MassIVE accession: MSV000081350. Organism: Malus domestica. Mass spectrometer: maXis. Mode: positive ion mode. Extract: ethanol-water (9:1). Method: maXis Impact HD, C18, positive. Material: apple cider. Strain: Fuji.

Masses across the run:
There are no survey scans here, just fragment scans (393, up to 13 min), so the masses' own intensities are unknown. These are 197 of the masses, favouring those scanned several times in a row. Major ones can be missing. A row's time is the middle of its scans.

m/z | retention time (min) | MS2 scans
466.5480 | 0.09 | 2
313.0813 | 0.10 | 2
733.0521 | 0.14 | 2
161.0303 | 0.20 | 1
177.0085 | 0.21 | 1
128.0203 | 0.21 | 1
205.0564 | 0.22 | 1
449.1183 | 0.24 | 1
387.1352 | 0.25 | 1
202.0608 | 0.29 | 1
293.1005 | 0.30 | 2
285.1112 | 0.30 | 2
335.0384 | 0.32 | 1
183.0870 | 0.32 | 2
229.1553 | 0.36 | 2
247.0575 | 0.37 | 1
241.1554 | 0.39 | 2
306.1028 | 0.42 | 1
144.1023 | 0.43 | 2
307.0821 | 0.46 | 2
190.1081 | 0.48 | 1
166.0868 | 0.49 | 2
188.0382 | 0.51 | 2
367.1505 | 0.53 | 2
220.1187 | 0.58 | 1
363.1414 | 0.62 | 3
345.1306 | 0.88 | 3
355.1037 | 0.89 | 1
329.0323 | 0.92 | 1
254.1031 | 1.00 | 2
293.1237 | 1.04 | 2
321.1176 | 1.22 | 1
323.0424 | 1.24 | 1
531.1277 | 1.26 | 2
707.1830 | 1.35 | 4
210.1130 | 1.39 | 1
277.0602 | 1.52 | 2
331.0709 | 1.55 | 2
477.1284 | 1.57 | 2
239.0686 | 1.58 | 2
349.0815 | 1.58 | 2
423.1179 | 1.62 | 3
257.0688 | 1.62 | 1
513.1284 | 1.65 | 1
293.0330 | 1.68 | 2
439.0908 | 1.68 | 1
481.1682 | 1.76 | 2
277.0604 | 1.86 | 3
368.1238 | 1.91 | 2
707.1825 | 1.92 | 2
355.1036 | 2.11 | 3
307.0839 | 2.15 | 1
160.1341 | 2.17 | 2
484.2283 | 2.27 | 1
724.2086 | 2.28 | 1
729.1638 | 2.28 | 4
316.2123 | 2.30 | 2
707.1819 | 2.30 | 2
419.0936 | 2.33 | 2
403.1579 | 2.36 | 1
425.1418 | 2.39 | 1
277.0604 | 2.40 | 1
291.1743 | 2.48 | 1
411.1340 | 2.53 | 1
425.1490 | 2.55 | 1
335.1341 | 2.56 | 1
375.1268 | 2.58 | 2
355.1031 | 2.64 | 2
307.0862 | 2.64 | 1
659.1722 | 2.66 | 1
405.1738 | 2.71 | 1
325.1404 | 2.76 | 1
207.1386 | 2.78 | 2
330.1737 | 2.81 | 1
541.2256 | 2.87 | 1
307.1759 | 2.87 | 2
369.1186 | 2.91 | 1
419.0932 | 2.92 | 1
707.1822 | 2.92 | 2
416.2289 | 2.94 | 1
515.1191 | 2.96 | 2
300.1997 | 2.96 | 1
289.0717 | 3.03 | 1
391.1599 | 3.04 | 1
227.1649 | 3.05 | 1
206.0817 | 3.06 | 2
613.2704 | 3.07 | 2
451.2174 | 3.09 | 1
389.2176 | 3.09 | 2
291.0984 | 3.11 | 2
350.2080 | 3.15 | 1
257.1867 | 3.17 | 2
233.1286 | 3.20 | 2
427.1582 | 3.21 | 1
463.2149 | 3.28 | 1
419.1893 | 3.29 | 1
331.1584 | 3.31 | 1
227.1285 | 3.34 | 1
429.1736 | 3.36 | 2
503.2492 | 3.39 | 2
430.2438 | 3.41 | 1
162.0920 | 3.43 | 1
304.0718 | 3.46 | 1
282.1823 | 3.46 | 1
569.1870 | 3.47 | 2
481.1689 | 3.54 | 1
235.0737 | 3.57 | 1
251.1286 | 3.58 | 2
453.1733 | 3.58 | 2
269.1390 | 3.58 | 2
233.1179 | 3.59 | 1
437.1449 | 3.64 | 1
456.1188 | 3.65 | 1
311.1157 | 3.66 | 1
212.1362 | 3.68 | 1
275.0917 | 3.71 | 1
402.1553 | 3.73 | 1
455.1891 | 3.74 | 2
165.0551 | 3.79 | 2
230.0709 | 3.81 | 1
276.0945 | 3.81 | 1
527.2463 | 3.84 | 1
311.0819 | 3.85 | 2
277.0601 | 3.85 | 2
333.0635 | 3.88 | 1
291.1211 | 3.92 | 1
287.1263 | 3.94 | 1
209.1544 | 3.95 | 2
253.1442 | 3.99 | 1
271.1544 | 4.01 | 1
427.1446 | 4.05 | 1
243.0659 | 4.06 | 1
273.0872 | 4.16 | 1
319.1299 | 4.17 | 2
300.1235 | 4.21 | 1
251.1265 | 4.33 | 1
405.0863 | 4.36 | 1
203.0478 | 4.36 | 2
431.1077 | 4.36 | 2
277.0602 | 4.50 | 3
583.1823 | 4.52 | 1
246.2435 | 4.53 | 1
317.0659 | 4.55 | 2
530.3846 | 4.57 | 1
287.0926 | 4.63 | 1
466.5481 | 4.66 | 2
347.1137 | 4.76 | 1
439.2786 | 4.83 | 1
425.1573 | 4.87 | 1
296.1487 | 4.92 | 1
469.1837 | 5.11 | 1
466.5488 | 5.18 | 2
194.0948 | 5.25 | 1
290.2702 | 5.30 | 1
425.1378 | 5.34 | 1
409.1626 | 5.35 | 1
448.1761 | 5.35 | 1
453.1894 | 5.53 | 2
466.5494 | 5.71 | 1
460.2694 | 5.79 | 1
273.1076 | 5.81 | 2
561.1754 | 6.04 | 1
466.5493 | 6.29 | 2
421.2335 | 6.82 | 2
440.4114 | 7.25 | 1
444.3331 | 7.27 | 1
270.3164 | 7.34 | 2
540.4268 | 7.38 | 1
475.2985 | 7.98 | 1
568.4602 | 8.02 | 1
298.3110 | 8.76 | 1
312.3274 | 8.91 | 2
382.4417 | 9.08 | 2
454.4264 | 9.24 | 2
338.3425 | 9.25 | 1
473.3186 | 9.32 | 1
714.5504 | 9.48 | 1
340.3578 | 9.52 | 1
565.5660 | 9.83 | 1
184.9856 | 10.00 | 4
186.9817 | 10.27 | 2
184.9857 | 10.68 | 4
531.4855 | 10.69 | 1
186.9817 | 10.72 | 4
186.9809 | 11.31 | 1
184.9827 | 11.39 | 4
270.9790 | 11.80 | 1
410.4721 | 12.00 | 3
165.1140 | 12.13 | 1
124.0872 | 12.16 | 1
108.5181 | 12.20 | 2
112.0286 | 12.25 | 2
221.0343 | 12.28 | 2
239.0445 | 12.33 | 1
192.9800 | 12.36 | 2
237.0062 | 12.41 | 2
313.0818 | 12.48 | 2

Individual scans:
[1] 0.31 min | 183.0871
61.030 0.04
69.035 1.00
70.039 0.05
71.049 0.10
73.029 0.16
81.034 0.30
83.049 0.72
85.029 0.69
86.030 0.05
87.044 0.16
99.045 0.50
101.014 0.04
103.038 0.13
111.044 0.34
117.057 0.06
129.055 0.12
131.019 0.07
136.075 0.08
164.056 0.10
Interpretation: [M+H]+ of C6H14O6. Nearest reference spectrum Mannitol, OCC(O)C(O)C(O)C(O)CO; the fit is partial, so an isomer is as likely. Compound class: Organic oxygen compounds / Organooxygen compounds.
Peak assignments:
69.035 = C4H5O+
71.049 = C4H7O+
73.029 = C3H5O2+
81.034 = C5H5O+
83.049 = C5H7O+
85.029 = C4H5O2+
87.044 = C4H7O2+
99.045 = C5H7O2+
111.044 = C6H7O2+
129.055 = C6H9O3+

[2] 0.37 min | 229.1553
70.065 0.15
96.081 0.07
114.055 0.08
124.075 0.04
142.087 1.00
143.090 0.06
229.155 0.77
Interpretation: [M]+ of C11H21N2O3; best candidate, uncertain: Tmap, CC(C(=O)N1CCCC1C(=O)[O-])[N+](C)(C)C.
Peak assignments:
70.065 = C4H8N+
96.081 = C6H10N+
114.055 = C5H8NO2+
124.075 = C7H10NO+
142.087 = C7H12NO2+
229.155 = C11H21N2O3+ precursor
Chance of each structure:
Tmap, CC(C(=O)N1CCCC1C(=O)[O-])[N+](C)(C)C as [M]+ (67%)
C[N+](C)(C)CCC(=O)N1CCCC1C(=O)O as [M]+ (in silico) (3%)
none of these (30%)

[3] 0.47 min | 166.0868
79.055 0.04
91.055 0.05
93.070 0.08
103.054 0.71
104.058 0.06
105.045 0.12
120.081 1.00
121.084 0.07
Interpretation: [M+H]+ of Phenylalanine (C9H11NO2); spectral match. NC(Cc1ccccc1)C(=O)O. (Carboxylic acids and derivatives).
Peak assignments:
79.055 = C6H7+ (*c1ccccc1)
91.055 = C7H7+ benzyl/tropylium
93.070 = C7H9+ (*Cc1ccccc1)
103.054 = C8H7+
120.081 = C8H10N+ phenylalanine immonium

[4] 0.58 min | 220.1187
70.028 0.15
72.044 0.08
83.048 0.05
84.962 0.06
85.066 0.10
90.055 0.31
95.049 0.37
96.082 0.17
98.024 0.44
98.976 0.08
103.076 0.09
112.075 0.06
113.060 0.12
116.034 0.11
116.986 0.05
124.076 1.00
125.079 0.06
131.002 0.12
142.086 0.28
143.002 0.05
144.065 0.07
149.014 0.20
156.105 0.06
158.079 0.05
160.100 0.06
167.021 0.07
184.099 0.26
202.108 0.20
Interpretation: Formula C9H17NO5, ion [M+H]+. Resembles pantothenic acid (CC(C)(CO)C(O)C(=O)NCCC(=O)O) but not peak for peak; possibly an isomer. (Organic oxygen compounds / Organooxygen compounds).
Peak assignments:
70.028 = C3H4NO+
72.044 = C3H6NO+
85.066 = C5H9O+
90.055 = C3H8NO2+
95.049 = C6H7O+
96.082 = C6H10N+
98.024 = C4H4NO2+
103.076 = C5H11O2+
113.060 = C6H9O2+
116.034 = C4H6NO3+
124.076 = C7H10NO+
142.086 = C7H12NO2+
202.108 = C9H16NO4+

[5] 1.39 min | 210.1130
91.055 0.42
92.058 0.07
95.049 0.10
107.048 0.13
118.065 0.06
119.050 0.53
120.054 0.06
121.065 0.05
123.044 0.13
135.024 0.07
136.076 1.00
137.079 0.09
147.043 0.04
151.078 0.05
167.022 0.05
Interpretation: C11H15NO3, seen as [M+H]+; assigned to Tyrosine ethyl ester, CCOC(=O)C(N)Cc1ccc(O)cc1. Class: Carboxylic acids and derivatives.
Peak assignments:
91.055 = C7H7+ benzyl/tropylium
95.049 = C6H7O+ (*c1ccc(O)cc1)
118.065 = C8H8N+
119.050 = C8H7O+
121.065 = C8H9O+
123.044 = C7H7O2+
136.076 = C8H10NO+ tyrosine immonium
Chance of each structure for C11H15NO3 [M+H]+:
Tyrosine ethyl ester, CCOC(=O)C(N)Cc1ccc(O)cc1 (93%)
none of these (7%)

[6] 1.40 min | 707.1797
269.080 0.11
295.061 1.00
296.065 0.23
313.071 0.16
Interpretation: [M+H]+ of C32H34O18; best candidate, uncertain: O=C(OC1CC(O)(C(=O)O)CC(O)C1O)C1=Cc2cc(O)c(O)cc2C(c2ccc(O)c(O)c2)C1C(=O)OC1CC(O)(C(=O)O)CC(O)C1O. Class: Aryltetralin lignans.
Peak assignments:
269.080 = C16H13O4+
295.061 = C17H11O5+
313.071 = C17H13O6+
Chance of each structure for C32H34O18 [M+H]+:
O=C(OC1CC(O)(C(=O)O)CC(O)C1O)C1=Cc2cc(O)c(O)cc2C(c2ccc(O)c(O)c2)C1C(=O)OC1CC(O)(C(=O)O)CC(O)C1O (51%)
O=C(C=Cc1cc(O)c2c(c1)C(c1ccc(O)c(O)c1)C(C(=O)OC1CC(O)(C(=O)O)CC(O)C1O)O2)OC1CC(O)(C(=O)O)CC(O)C1O (4%)
O=C(C=Cc1ccc(O)c2c1C(C(=O)OC1CC(O)(C(=O)O)CC(O)C1O)C(c1ccc(O)c(O)c1)O2)OC1CC(O)(C(=O)O)CC(O)C1O (4%)
O=C(C=Cc1cc(O)c2c(c1)C(C(=O)OC1CC(O)(C(=O)O)CC(O)C1O)C(c1ccc(O)c(O)c1)O2)OC1CC(O)(C(=O)O)CC(O)C1O (3%)
none of these (38%)

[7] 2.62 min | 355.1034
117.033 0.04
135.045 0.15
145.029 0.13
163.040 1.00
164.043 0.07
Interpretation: [M+H]+, C16H18O9, O=C(C=Cc1ccc(O)c(O)c1)OC1CC(O)(C(=O)O)CC(O)C1O, Chlorogenic Acid [level 2] The spectrum does not separate it from Cryptochlorogenic acid (O=C(C=Cc1ccc(O)c(O)c1)OC1C(O)CC(O)(C(=O)O)CC1O). Class: Organic oxygen compounds / Organooxygen compounds.
Peak assignments:
117.033 = C8H5O+
135.045 = C8H7O2+
145.029 = C9H5O2+
163.040 = C9H7O3+

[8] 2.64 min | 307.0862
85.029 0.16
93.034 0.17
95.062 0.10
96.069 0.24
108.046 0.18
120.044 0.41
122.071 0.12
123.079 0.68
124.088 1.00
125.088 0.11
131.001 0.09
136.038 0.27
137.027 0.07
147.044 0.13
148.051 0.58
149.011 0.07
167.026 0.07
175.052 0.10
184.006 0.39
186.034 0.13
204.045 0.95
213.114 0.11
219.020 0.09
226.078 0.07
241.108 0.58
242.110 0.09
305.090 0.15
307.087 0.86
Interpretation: [M+H]+ of C13H14N4O3S, probably Cc1cc(C)nc(NS(=O)(=O)c2ccc(NC=O)cc2)n1. Class: Benzene and substituted derivatives.
Peak assignments:
85.029 = C4H5O2+
93.034 = C6H5O+
120.044 = C7H6NO+ (*c1ccc(NC=O)cc1)
122.071 = C6H8N3+ (*Nc1nc(C)cc(C)n1)
123.079 = C6H9N3+•
124.088 = C6H10N3+ (*Nc1nc(C)cc(C)n1)
136.038 = C5H4N4O+•
137.027 = C4H9O3S+
147.044 = C9H7O2+
148.051 = C7H6N3O+
184.006 = C7H6NO3S+ (*S(=O)(=O)c1ccc(NC=O)cc1)
186.034 = C6H8N3O2S+ (*S(=O)(=O)Nc1nc(C)cc(C)n1)
204.045 = C6H10N3O3S+
213.114 = C12H13N4+
241.108 = C13H13N4O+
307.087 = C13H15N4O3S+ precursor
Chance of each structure for C13H14N4O3S [M+H]+:
Cc1cc(C)nc(NS(=O)(=O)c2ccc(NC=O)cc2)n1 (71%)
none of these (29%)

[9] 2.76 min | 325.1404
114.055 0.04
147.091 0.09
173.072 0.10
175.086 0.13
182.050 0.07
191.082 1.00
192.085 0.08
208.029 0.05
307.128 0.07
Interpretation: [M+H]+ of C15H20N2O6, probably Quinoxalinedione + 2Methyl +, Cc1cc2[nH]c(=O)c(=O)n(CC(O)C(O)C(O)CO)c2cc1C. Class: Diazanaphthalenes.
Peak assignments:
114.055 = C5H8NO2+
173.072 = C10H9N2O+
191.082 = C10H11N2O2+ (*n1c(=O)c(=O)[nH]c2cc(C)c(C)cc21)
307.128 = C15H19N2O5+
Chance of each structure for C15H20N2O6 [M+H]+:
Quinoxalinedione + 2Methyl +, Cc1cc2[nH]c(=O)c(=O)n(CC(O)C(O)C(O)CO)c2cc1C (76%)
Cc1cc2[nH]c(=O)c(=O)[nH]c2c(CC(O)C(O)C(O)CO)c1C (5%)
none of these (19%)

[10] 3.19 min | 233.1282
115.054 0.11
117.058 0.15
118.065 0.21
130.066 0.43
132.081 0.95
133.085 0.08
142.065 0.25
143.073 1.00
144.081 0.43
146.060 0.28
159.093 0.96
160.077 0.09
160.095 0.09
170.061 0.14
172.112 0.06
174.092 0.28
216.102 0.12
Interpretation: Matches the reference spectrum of Tryptophan ethyl ester. Formula C13H16N2O2, ion [M+H]+, structure CCOC(=O)C(N)Cc1c[nH]c2ccccc12. Class: Organic acids and derivatives > Carboxylic acids and derivatives.
Peak assignments:
115.054 = C9H7+
117.058 = C8H7N+•
118.065 = C8H8N+ (*c1c[nH]c2ccccc12)
130.066 = C9H8N+ indolylmethyl (quinolinium)
132.081 = C9H10N+ (*Cc1c[nH]c2ccccc12)
142.065 = C10H8N+
143.073 = C10H9N+•
144.081 = C10H10N+
146.060 = C9H8NO+
159.093 = C10H11N2+ tryptophan immonium
170.061 = C11H8NO+
172.112 = C12H14N+
174.092 = C11H12NO+
216.102 = C13H14NO2+

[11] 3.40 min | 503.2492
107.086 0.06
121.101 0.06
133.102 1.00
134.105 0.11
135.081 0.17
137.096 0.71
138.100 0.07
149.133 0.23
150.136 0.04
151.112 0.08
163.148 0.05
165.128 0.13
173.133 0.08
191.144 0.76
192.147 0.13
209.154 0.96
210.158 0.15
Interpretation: Tentatively CC1=C(C=CC(C)OC2OC(COC3OCC(O)C(O)C3O)C(O)C(O)C2O)C(C)(C)CC(=O)C1 or a related isomer (C24H38O11, [M+H]+). Class: Fatty Acyls.
Peak assignments:
107.086 = C8H11+
121.101 = C9H13+
133.102 = C10H13+
135.081 = C9H11O+
137.096 = C9H13O+
149.133 = C11H17+
151.112 = C10H15O+
163.148 = C12H19+
165.128 = C11H17O+
173.133 = C13H17+
191.144 = C13H19O+
209.154 = C13H21O2+
Chance of each structure for C24H38O11 [M+H]+:
CC1=C(C=CC(C)OC2OC(COC3OCC(O)C(O)C3O)C(O)C(O)C2O)C(C)(C)CC(=O)C1 (25%)
CC1=CC(=O)CC(C)(C)C1C=CC(C)OC1OC(COC2OC(CO)C(O)C2O)C(O)C(O)C1O (7%)
CC1=C(C=CC(C)OC2OC(CO)C(O)C(O)C2OC2OCC(O)(CO)C2O)C(C)(C)CC(=O)C1 (5%)
3-Oxo-alpha-ionol 9-[apiosyl-(1->6)-glucoside], CC1=CC(=O)CC(C)(C)C1C=CC(C)OC1OC(COC2OCC(O)(CO)C2O)C(O)C(O)C1O (3%)
none of these (60%)

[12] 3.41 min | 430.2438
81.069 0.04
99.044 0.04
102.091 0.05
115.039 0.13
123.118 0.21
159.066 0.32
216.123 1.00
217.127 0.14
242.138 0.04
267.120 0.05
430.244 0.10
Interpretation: [M+H]+ of C21H35NO8, probably COC(=O)CCC(=O)OCCN1C(C)(C)CC(OC(=O)CCC(=O)OC)CC1(C)C. Class: Carboxylic acids and derivatives.
Peak assignments:
99.044 = C5H7O2+
102.091 = C5H12NO+
115.039 = C5H7O3+ (*C(=O)CCC(=O)OC)
159.066 = C7H11O4+ (*CCOC(=O)CCC(=O)OC)
216.123 = C10H18NO4+
242.138 = C12H20NO4+
430.244 = C21H36NO8+ precursor
Chance of each structure for C21H35NO8 [M+H]+:
COC(=O)CCC(=O)OCCN1C(C)(C)CC(OC(=O)CCC(=O)OC)CC1(C)C (77%)
none of these (23%)

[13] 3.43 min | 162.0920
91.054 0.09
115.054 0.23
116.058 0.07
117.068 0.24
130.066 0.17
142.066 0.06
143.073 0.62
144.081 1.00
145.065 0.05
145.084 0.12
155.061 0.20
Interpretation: [M+H]+ of C10H11NO, probably Indole-3-ethanol, OCCc1c[nH]c2ccccc12. Class: Indoles and derivatives.
Peak assignments:
91.054 = C7H7+
115.054 = C9H7+
130.066 = C9H8N+ indolylmethyl (quinolinium)
143.073 = C10H9N+•
144.081 = C10H10N+
145.065 = C10H9O+
Chance of each structure for C10H11NO [M+H]+:
Indole-3-ethanol, OCCc1c[nH]c2ccccc12 (77%)
none of these (23%)

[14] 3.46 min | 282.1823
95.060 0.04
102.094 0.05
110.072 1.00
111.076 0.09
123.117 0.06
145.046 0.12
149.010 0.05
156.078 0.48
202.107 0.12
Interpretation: [M+H]+ of C14H23N3O3; best candidate, uncertain: His-C8:0, CCCCCCCC(=O)NC(Cc1ncc[nH]1)C(=O)O. Class: Carboxylic acids and derivatives.
Peak assignments:
95.060 = C5H7N2+
110.072 = C5H8N3+
123.117 = C9H15+
156.078 = C6H10N3O2+
Chance of each structure for C14H23N3O3 [M+H]+:
His-C8:0, CCCCCCCC(=O)NC(Cc1ncc[nH]1)C(=O)O (57%)
3-(1H-imidazol-5-yl)-2-(octanoylamino)propanoic acid, CCCCCCCC(=O)NC(Cc1cnc[nH]1)C(=O)O (7%)
none of these (36%)

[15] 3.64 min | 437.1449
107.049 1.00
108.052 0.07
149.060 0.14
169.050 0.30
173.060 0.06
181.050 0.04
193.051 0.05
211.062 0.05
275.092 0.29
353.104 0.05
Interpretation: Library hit: Phloridzin; C21H24O10; [M+H]+; O=C(CCc1ccc(O)cc1)c1c(O)cc(O)cc1OC1OC(CO)C(O)C(O)C1O. Regioisomers cannot be ruled out by MS2. Compound class: Phenylpropanoids and polyketides > Flavonoids.
Peak assignments:
107.049 = C7H7O+
149.060 = C9H9O2+
169.050 = C8H9O4+
173.060 = C11H9O2+
181.050 = C9H9O4+
193.051 = C10H9O4+
211.062 = C10H11O5+
275.092 = C15H15O5+
353.104 = C20H17O6+

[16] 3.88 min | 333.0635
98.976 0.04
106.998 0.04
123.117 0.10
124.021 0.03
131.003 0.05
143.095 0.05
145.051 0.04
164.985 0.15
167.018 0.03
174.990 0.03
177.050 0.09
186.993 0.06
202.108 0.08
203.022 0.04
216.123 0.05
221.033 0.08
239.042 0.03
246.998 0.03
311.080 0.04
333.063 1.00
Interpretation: [M+Na]+ of C12H14N4O4S, probably Sulfadimethoxine, COc1cc(NS(=O)(=O)c2ccc(N)cc2)nc(OC)n1. Class: Benzene and substituted derivatives. Another ion of the same compound would help confirm this.
Peak assignments:
98.976 = H3O4S+
124.021 = C6H6NS+
177.050 = C6H8N3NaO2+•
186.993 = C4H3N4O3S+
239.042 = C11H8N2NaO3+
333.063 = C12H14N4NaO4S+ precursor

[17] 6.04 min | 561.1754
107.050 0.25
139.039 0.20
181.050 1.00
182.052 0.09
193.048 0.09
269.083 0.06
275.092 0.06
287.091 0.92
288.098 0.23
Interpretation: [M+H]+ of C31H28O10; best candidate, uncertain: O=C(CCc1ccc(O)cc1)c1c(O)cc(O)c(Cc2c(O)cc(O)c(C(=O)CCc3ccc(O)cc3)c2O)c1O. Class: Diarylheptanoids.
Peak assignments:
107.050 = C7H7O+
139.039 = C7H7O3+
181.050 = C9H9O4+
269.083 = C16H13O4+
275.092 = C15H15O5+
287.091 = C16H15O5+
Chance of each structure for C31H28O10 [M+H]+:
O=C(CCc1ccc(O)cc1)c1c(O)cc(O)c(Cc2c(O)cc(O)c(C(=O)CCc3ccc(O)cc3)c2O)c1O (67%)
none of these (33%)

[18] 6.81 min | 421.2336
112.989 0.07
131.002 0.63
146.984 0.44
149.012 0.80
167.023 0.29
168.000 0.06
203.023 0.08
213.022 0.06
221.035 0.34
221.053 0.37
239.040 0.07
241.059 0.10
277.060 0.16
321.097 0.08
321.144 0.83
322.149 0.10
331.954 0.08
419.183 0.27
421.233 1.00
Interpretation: [M+Na]+ of C18H39O7P, probably Tri(butoxyethyl)phosphate, CCCCOCCOP(=O)(OCCOCCCC)OCCOCCCC. Class: Organic phosphoric acids and derivatives.
Peak assignments:
146.984 = C4H4O4P+
321.144 = C12H27NaO6P+
421.233 = C18H39NaO7P+ precursor
Chance of each structure for C18H39O7P [M+Na]+:
Tri(butoxyethyl)phosphate, CCCCOCCOP(=O)(OCCOCCCC)OCCOCCCC (88%)
none of these (12%)

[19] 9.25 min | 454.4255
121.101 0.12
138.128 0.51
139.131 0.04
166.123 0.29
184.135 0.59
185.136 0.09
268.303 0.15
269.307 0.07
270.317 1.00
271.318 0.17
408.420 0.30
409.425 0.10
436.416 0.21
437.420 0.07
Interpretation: Tentatively 10-(octadecylamino)-10-oxodecanoic acid, CCCCCCCCCCCCCCCCCCNC(=O)CCCCCCCCC(=O)O or a related isomer (C28H55NO3, [M+H]+). Class: Fatty Acyls.
Peak assignments:
121.101 = C9H13+
138.128 = C9H16N+
166.123 = C10H16NO+
270.317 = C18H40N+
408.420 = C27H54NO+
436.416 = C28H54NO2+

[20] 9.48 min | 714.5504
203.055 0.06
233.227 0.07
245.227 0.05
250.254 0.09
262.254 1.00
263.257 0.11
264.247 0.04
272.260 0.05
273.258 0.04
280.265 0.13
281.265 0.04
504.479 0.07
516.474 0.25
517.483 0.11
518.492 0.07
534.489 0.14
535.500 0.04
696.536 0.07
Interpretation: A weak lead: HexCer 34:2;O3, C40H75NO9, [M+H]+.
Peak assignments:
203.055 = C8H11O6+
233.227 = C17H29+
245.227 = C18H29+
250.254 = C17H32N+
262.254 = C18H32N+
272.260 = C16H34NO2+
273.258 = C20H33+
280.265 = C18H34NO+
504.479 = C33H62NO2+
517.483 = C31H65O5+
518.492 = C34H64NO2+
534.489 = C34H64NO3+

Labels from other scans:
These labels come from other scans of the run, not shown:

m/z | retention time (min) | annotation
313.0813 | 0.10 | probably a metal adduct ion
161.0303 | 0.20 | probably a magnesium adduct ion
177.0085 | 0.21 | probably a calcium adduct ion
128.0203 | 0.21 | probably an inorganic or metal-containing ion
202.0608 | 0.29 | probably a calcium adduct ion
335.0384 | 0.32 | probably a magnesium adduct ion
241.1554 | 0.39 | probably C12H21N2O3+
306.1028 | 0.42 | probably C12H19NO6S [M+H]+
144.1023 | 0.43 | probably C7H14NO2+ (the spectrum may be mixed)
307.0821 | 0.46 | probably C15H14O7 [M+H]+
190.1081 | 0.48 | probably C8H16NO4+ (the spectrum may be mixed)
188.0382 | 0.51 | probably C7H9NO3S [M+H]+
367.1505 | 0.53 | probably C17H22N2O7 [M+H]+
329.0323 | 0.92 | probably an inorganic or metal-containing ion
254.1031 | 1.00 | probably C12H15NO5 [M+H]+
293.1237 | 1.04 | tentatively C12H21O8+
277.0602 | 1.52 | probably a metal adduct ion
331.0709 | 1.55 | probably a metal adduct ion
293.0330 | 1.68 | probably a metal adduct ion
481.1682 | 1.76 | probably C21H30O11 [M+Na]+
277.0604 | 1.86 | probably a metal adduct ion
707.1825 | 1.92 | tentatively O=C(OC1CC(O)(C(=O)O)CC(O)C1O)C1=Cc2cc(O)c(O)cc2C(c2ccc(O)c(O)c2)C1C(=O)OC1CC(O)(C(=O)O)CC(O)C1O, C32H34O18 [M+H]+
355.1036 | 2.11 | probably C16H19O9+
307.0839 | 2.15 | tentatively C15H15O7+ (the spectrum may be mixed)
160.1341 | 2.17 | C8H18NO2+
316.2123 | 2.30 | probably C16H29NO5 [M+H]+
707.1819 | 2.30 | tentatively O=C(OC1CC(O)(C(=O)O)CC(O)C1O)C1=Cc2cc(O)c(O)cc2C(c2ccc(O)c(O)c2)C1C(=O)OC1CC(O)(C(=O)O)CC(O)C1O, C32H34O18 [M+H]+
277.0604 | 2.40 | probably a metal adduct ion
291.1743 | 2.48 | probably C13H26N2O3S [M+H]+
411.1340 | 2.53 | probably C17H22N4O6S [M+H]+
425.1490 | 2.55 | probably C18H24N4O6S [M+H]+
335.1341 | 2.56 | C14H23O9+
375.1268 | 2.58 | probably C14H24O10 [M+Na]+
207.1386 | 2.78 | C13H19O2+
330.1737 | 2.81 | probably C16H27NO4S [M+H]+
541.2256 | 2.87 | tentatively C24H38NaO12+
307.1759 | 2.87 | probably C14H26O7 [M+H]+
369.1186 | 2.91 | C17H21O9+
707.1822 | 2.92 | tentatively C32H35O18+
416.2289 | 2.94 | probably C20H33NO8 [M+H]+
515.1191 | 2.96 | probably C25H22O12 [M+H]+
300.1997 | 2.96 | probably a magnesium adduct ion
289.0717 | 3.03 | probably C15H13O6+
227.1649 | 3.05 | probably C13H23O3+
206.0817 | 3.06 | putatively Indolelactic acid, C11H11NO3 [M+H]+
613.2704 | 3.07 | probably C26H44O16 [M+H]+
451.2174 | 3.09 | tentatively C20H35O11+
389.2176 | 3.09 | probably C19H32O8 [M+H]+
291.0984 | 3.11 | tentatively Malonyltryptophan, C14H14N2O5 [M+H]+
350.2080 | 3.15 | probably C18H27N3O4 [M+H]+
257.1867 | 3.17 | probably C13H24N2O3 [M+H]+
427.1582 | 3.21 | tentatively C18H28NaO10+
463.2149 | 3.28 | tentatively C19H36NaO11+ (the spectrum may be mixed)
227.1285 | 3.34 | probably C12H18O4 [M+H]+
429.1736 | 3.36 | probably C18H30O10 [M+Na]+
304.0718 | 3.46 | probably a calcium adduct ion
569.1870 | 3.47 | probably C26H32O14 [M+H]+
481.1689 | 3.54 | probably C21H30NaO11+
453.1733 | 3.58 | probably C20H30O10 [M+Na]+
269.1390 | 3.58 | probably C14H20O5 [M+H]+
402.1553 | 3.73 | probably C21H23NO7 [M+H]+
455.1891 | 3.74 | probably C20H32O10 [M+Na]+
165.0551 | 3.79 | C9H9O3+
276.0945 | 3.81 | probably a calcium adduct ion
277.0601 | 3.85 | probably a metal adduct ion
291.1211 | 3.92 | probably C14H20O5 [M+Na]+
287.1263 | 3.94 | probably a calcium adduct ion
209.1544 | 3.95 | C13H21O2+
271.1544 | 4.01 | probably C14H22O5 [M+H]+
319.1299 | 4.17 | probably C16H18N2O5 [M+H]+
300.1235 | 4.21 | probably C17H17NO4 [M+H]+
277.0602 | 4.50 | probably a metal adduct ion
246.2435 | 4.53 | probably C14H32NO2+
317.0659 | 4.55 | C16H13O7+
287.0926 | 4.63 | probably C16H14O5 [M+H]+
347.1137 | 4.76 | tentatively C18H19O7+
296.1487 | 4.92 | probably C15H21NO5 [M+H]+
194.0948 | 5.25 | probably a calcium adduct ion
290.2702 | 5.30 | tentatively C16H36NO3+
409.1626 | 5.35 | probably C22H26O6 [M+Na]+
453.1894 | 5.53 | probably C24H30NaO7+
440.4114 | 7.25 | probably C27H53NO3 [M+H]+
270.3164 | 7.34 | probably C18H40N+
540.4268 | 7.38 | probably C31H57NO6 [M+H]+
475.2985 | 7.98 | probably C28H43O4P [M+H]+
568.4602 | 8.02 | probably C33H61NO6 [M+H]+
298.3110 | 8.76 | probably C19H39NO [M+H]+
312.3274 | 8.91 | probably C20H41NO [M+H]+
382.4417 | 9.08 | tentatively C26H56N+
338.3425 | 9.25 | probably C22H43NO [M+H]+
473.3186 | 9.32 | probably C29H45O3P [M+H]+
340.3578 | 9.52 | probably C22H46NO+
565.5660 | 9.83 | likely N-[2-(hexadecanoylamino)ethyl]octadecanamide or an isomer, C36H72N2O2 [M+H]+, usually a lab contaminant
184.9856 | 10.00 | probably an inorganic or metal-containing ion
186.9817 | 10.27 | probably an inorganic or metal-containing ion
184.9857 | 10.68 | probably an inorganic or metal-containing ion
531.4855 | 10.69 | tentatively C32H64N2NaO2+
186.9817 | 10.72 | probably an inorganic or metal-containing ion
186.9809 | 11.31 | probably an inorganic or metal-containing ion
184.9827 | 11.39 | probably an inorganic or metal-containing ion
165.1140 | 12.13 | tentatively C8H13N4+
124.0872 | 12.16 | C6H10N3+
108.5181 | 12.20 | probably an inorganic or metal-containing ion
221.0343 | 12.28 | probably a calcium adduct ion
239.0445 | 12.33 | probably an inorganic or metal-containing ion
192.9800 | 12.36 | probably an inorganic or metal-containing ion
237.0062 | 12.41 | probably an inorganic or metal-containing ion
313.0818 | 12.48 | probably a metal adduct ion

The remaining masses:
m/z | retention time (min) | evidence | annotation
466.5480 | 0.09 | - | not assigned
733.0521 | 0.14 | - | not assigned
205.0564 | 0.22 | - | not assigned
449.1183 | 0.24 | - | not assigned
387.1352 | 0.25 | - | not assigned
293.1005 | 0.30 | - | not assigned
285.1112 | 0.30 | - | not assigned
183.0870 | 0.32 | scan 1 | tentatively Mannitol or an isomer, C6H14O6 [M+H]+
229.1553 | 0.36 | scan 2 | tentatively Tmap, C11H21N2O3 [M]+
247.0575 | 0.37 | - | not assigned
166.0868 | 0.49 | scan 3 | putatively Phenylalanine, C9H11NO2 [M+H]+
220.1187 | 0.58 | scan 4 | tentatively pantothenic acid or an isomer, C9H17NO5 [M+H]+
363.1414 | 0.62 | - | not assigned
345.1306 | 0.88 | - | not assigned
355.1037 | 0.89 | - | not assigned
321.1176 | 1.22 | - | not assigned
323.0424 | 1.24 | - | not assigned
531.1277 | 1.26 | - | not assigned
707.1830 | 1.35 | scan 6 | tentatively O=C(OC1CC(O)(C(=O)O)CC(O)C1O)C1=Cc2cc(O)c(O)cc2C(c2ccc(O)c(O)c2)C1C(=O)OC1CC(O)(C(=O)O)CC(O)C1O, C32H34O18 [M+H]+
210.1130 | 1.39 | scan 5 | Tyrosine ethyl ester, C11H15NO3 [M+H]+
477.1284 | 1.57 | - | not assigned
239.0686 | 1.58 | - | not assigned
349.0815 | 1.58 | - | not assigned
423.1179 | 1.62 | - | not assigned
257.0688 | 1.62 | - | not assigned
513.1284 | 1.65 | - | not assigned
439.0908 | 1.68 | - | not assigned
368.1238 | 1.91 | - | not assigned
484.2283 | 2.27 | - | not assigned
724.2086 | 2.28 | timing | probably [M+NH4]+ of the molecule that gives 707.1819 (C32H34O18)
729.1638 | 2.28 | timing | probably [M+Na]+ of the molecule that gives 707.1819 (C32H34O18)
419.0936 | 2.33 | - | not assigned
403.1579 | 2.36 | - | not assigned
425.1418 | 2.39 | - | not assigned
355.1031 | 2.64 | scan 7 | putatively Chlorogenic Acid or an isomer, C16H18O9 [M+H]+
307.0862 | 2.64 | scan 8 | likely Cc1cc(C)nc(NS(=O)(=O)c2ccc(NC=O)cc2)n1, C13H14N4O3S [M+H]+
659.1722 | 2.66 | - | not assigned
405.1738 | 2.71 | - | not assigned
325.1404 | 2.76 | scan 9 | likely Quinoxalinedione + 2Methyl +, C15H20N2O6 [M+H]+
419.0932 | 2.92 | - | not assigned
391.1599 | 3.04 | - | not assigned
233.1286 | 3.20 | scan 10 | putatively Tryptophan ethyl ester, C13H16N2O2 [M+H]+
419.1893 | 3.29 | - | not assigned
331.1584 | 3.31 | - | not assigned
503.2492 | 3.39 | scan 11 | tentatively CC1=C(C=CC(C)OC2OC(COC3OCC(O)C(O)C3O)C(O)C(O)C2O)C(C)(C)CC(=O)C1 or an isomer, C24H38O11 [M+H]+
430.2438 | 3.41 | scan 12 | likely COC(=O)CCC(=O)OCCN1C(C)(C)CC(OC(=O)CCC(=O)OC)CC1(C)C, C21H35NO8 [M+H]+, usually a lab contaminant
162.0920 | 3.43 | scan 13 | likely Indole-3-ethanol, C10H11NO [M+H]+
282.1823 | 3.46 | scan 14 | tentatively His-C8:0, C14H23N3O3 [M+H]+
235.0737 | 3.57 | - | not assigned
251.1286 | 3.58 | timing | probably [M+H-H2O]+ of the molecule that gives 269.1390 (C14H20O5)
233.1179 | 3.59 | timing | probably [M+H-2H2O]+ of the molecule that gives 269.1390 (C14H20O5)
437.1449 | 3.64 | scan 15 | putatively Phloridzin or an isomer, C21H24O10 [M+H]+
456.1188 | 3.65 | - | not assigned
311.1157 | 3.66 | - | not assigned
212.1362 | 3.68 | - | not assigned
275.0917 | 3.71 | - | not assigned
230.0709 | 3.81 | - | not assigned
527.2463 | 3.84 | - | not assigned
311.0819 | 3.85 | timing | probably [M+H]+ of the molecule that gives 333.0635 (likely Sulfadimethoxine), often an added standard
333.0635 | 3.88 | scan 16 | likely Sulfadimethoxine, C12H14N4O4S [M+Na]+, often an added standard
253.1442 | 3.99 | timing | probably [M+H-H2O]+ of the molecule that gives 271.1544 (C14H22O5)
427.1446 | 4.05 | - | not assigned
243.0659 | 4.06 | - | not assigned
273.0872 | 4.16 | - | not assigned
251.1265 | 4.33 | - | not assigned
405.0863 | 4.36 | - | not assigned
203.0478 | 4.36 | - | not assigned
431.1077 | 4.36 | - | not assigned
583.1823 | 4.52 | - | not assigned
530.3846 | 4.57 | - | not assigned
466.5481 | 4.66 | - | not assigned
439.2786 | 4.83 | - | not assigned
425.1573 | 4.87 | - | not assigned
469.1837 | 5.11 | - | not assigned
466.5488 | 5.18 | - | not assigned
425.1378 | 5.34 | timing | probably [M+K]+ of the molecule that gives 409.1626 (C22H26O6)
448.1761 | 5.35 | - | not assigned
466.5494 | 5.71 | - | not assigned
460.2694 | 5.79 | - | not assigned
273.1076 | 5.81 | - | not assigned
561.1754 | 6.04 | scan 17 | tentatively O=C(CCc1ccc(O)cc1)c1c(O)cc(O)c(Cc2c(O)cc(O)c(C(=O)CCc3ccc(O)cc3)c2O)c1O, C31H28O10 [M+H]+
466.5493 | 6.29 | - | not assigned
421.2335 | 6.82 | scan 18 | likely Tri(butoxyethyl)phosphate, C18H39O7P [M+Na]+, usually a lab contaminant
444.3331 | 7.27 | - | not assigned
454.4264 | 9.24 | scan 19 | tentatively 10-(octadecylamino)-10-oxodecanoic acid or an isomer, C28H55NO3 [M+H]+, usually a lab contaminant
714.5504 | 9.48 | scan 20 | tentatively HexCer 34:2;O3, C40H75NO9 [M+H]+
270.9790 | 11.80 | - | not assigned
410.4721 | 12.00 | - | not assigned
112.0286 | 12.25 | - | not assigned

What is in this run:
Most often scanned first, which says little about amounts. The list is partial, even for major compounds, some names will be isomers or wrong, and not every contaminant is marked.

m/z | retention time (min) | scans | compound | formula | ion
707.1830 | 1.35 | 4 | tentatively O=C(OC1CC(O)(C(=O)O)CC(O)C1O)C1=Cc2cc(O)c(O)cc2C(c2ccc(O)c(O)c2)C1C(=O)OC1CC(O)(C(=O)O)CC(O)C1O | C32H34O18 | [M+H]+
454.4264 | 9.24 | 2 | tentatively 10-(octadecylamino)-10-oxodecanoic acid or an isomer, usually a lab contaminant | C28H55NO3 | [M+H]+
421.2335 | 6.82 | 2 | likely Tri(butoxyethyl)phosphate, usually a lab contaminant | C18H39O7P | [M+Na]+
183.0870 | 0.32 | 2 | tentatively Mannitol or an isomer | C6H14O6 | [M+H]+
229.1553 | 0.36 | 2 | tentatively Tmap | C11H21N2O3 | [M]+
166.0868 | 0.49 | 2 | putatively Phenylalanine | C9H11NO2 | [M+H]+
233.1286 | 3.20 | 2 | putatively Tryptophan ethyl ester | C13H16N2O2 | [M+H]+
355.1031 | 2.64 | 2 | putatively Chlorogenic Acid or an isomer | C16H18O9 | [M+H]+
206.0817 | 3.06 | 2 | putatively Indolelactic acid | C11H11NO3 | [M+H]+
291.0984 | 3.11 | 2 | tentatively Malonyltryptophan | C14H14N2O5 | [M+H]+
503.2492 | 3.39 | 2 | tentatively CC1=C(C=CC(C)OC2OC(COC3OCC(O)C(O)C3O)C(O)C(O)C2O)C(C)(C)CC(=O)C1 or an isomer | C24H38O11 | [M+H]+
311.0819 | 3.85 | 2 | likely Sulfadimethoxine, often an added standard | C12H14N4O4S | probably [M+H]+
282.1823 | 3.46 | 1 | tentatively His-C8:0 | C14H23N3O3 | [M+H]+
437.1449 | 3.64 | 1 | putatively Phloridzin or an isomer | C21H24O10 | [M+H]+
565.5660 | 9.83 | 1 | likely N-[2-(hexadecanoylamino)ethyl]octadecanamide or an isomer, usually a lab contaminant | C36H72N2O2 | [M+H]+
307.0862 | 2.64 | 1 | likely Cc1cc(C)nc(NS(=O)(=O)c2ccc(NC=O)cc2)n1 | C13H14N4O3S | [M+H]+
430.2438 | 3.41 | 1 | likely COC(=O)CCC(=O)OCCN1C(C)(C)CC(OC(=O)CCC(=O)OC)CC1(C)C, usually a lab contaminant | C21H35NO8 | [M+H]+
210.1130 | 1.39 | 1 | Tyrosine ethyl ester | C11H15NO3 | [M+H]+
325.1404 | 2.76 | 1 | likely Quinoxalinedione + 2Methyl + | C15H20N2O6 | [M+H]+
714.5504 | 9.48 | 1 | tentatively HexCer 34:2;O3 | C40H75NO9 | [M+H]+
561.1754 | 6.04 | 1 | tentatively O=C(CCc1ccc(O)cc1)c1c(O)cc(O)c(Cc2c(O)cc(O)c(C(=O)CCc3ccc(O)cc3)c2O)c1O | C31H28O10 | [M+H]+
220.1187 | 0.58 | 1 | tentatively pantothenic acid or an isomer | C9H17NO5 | [M+H]+
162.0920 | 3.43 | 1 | likely Indole-3-ethanol | C10H11NO | [M+H]+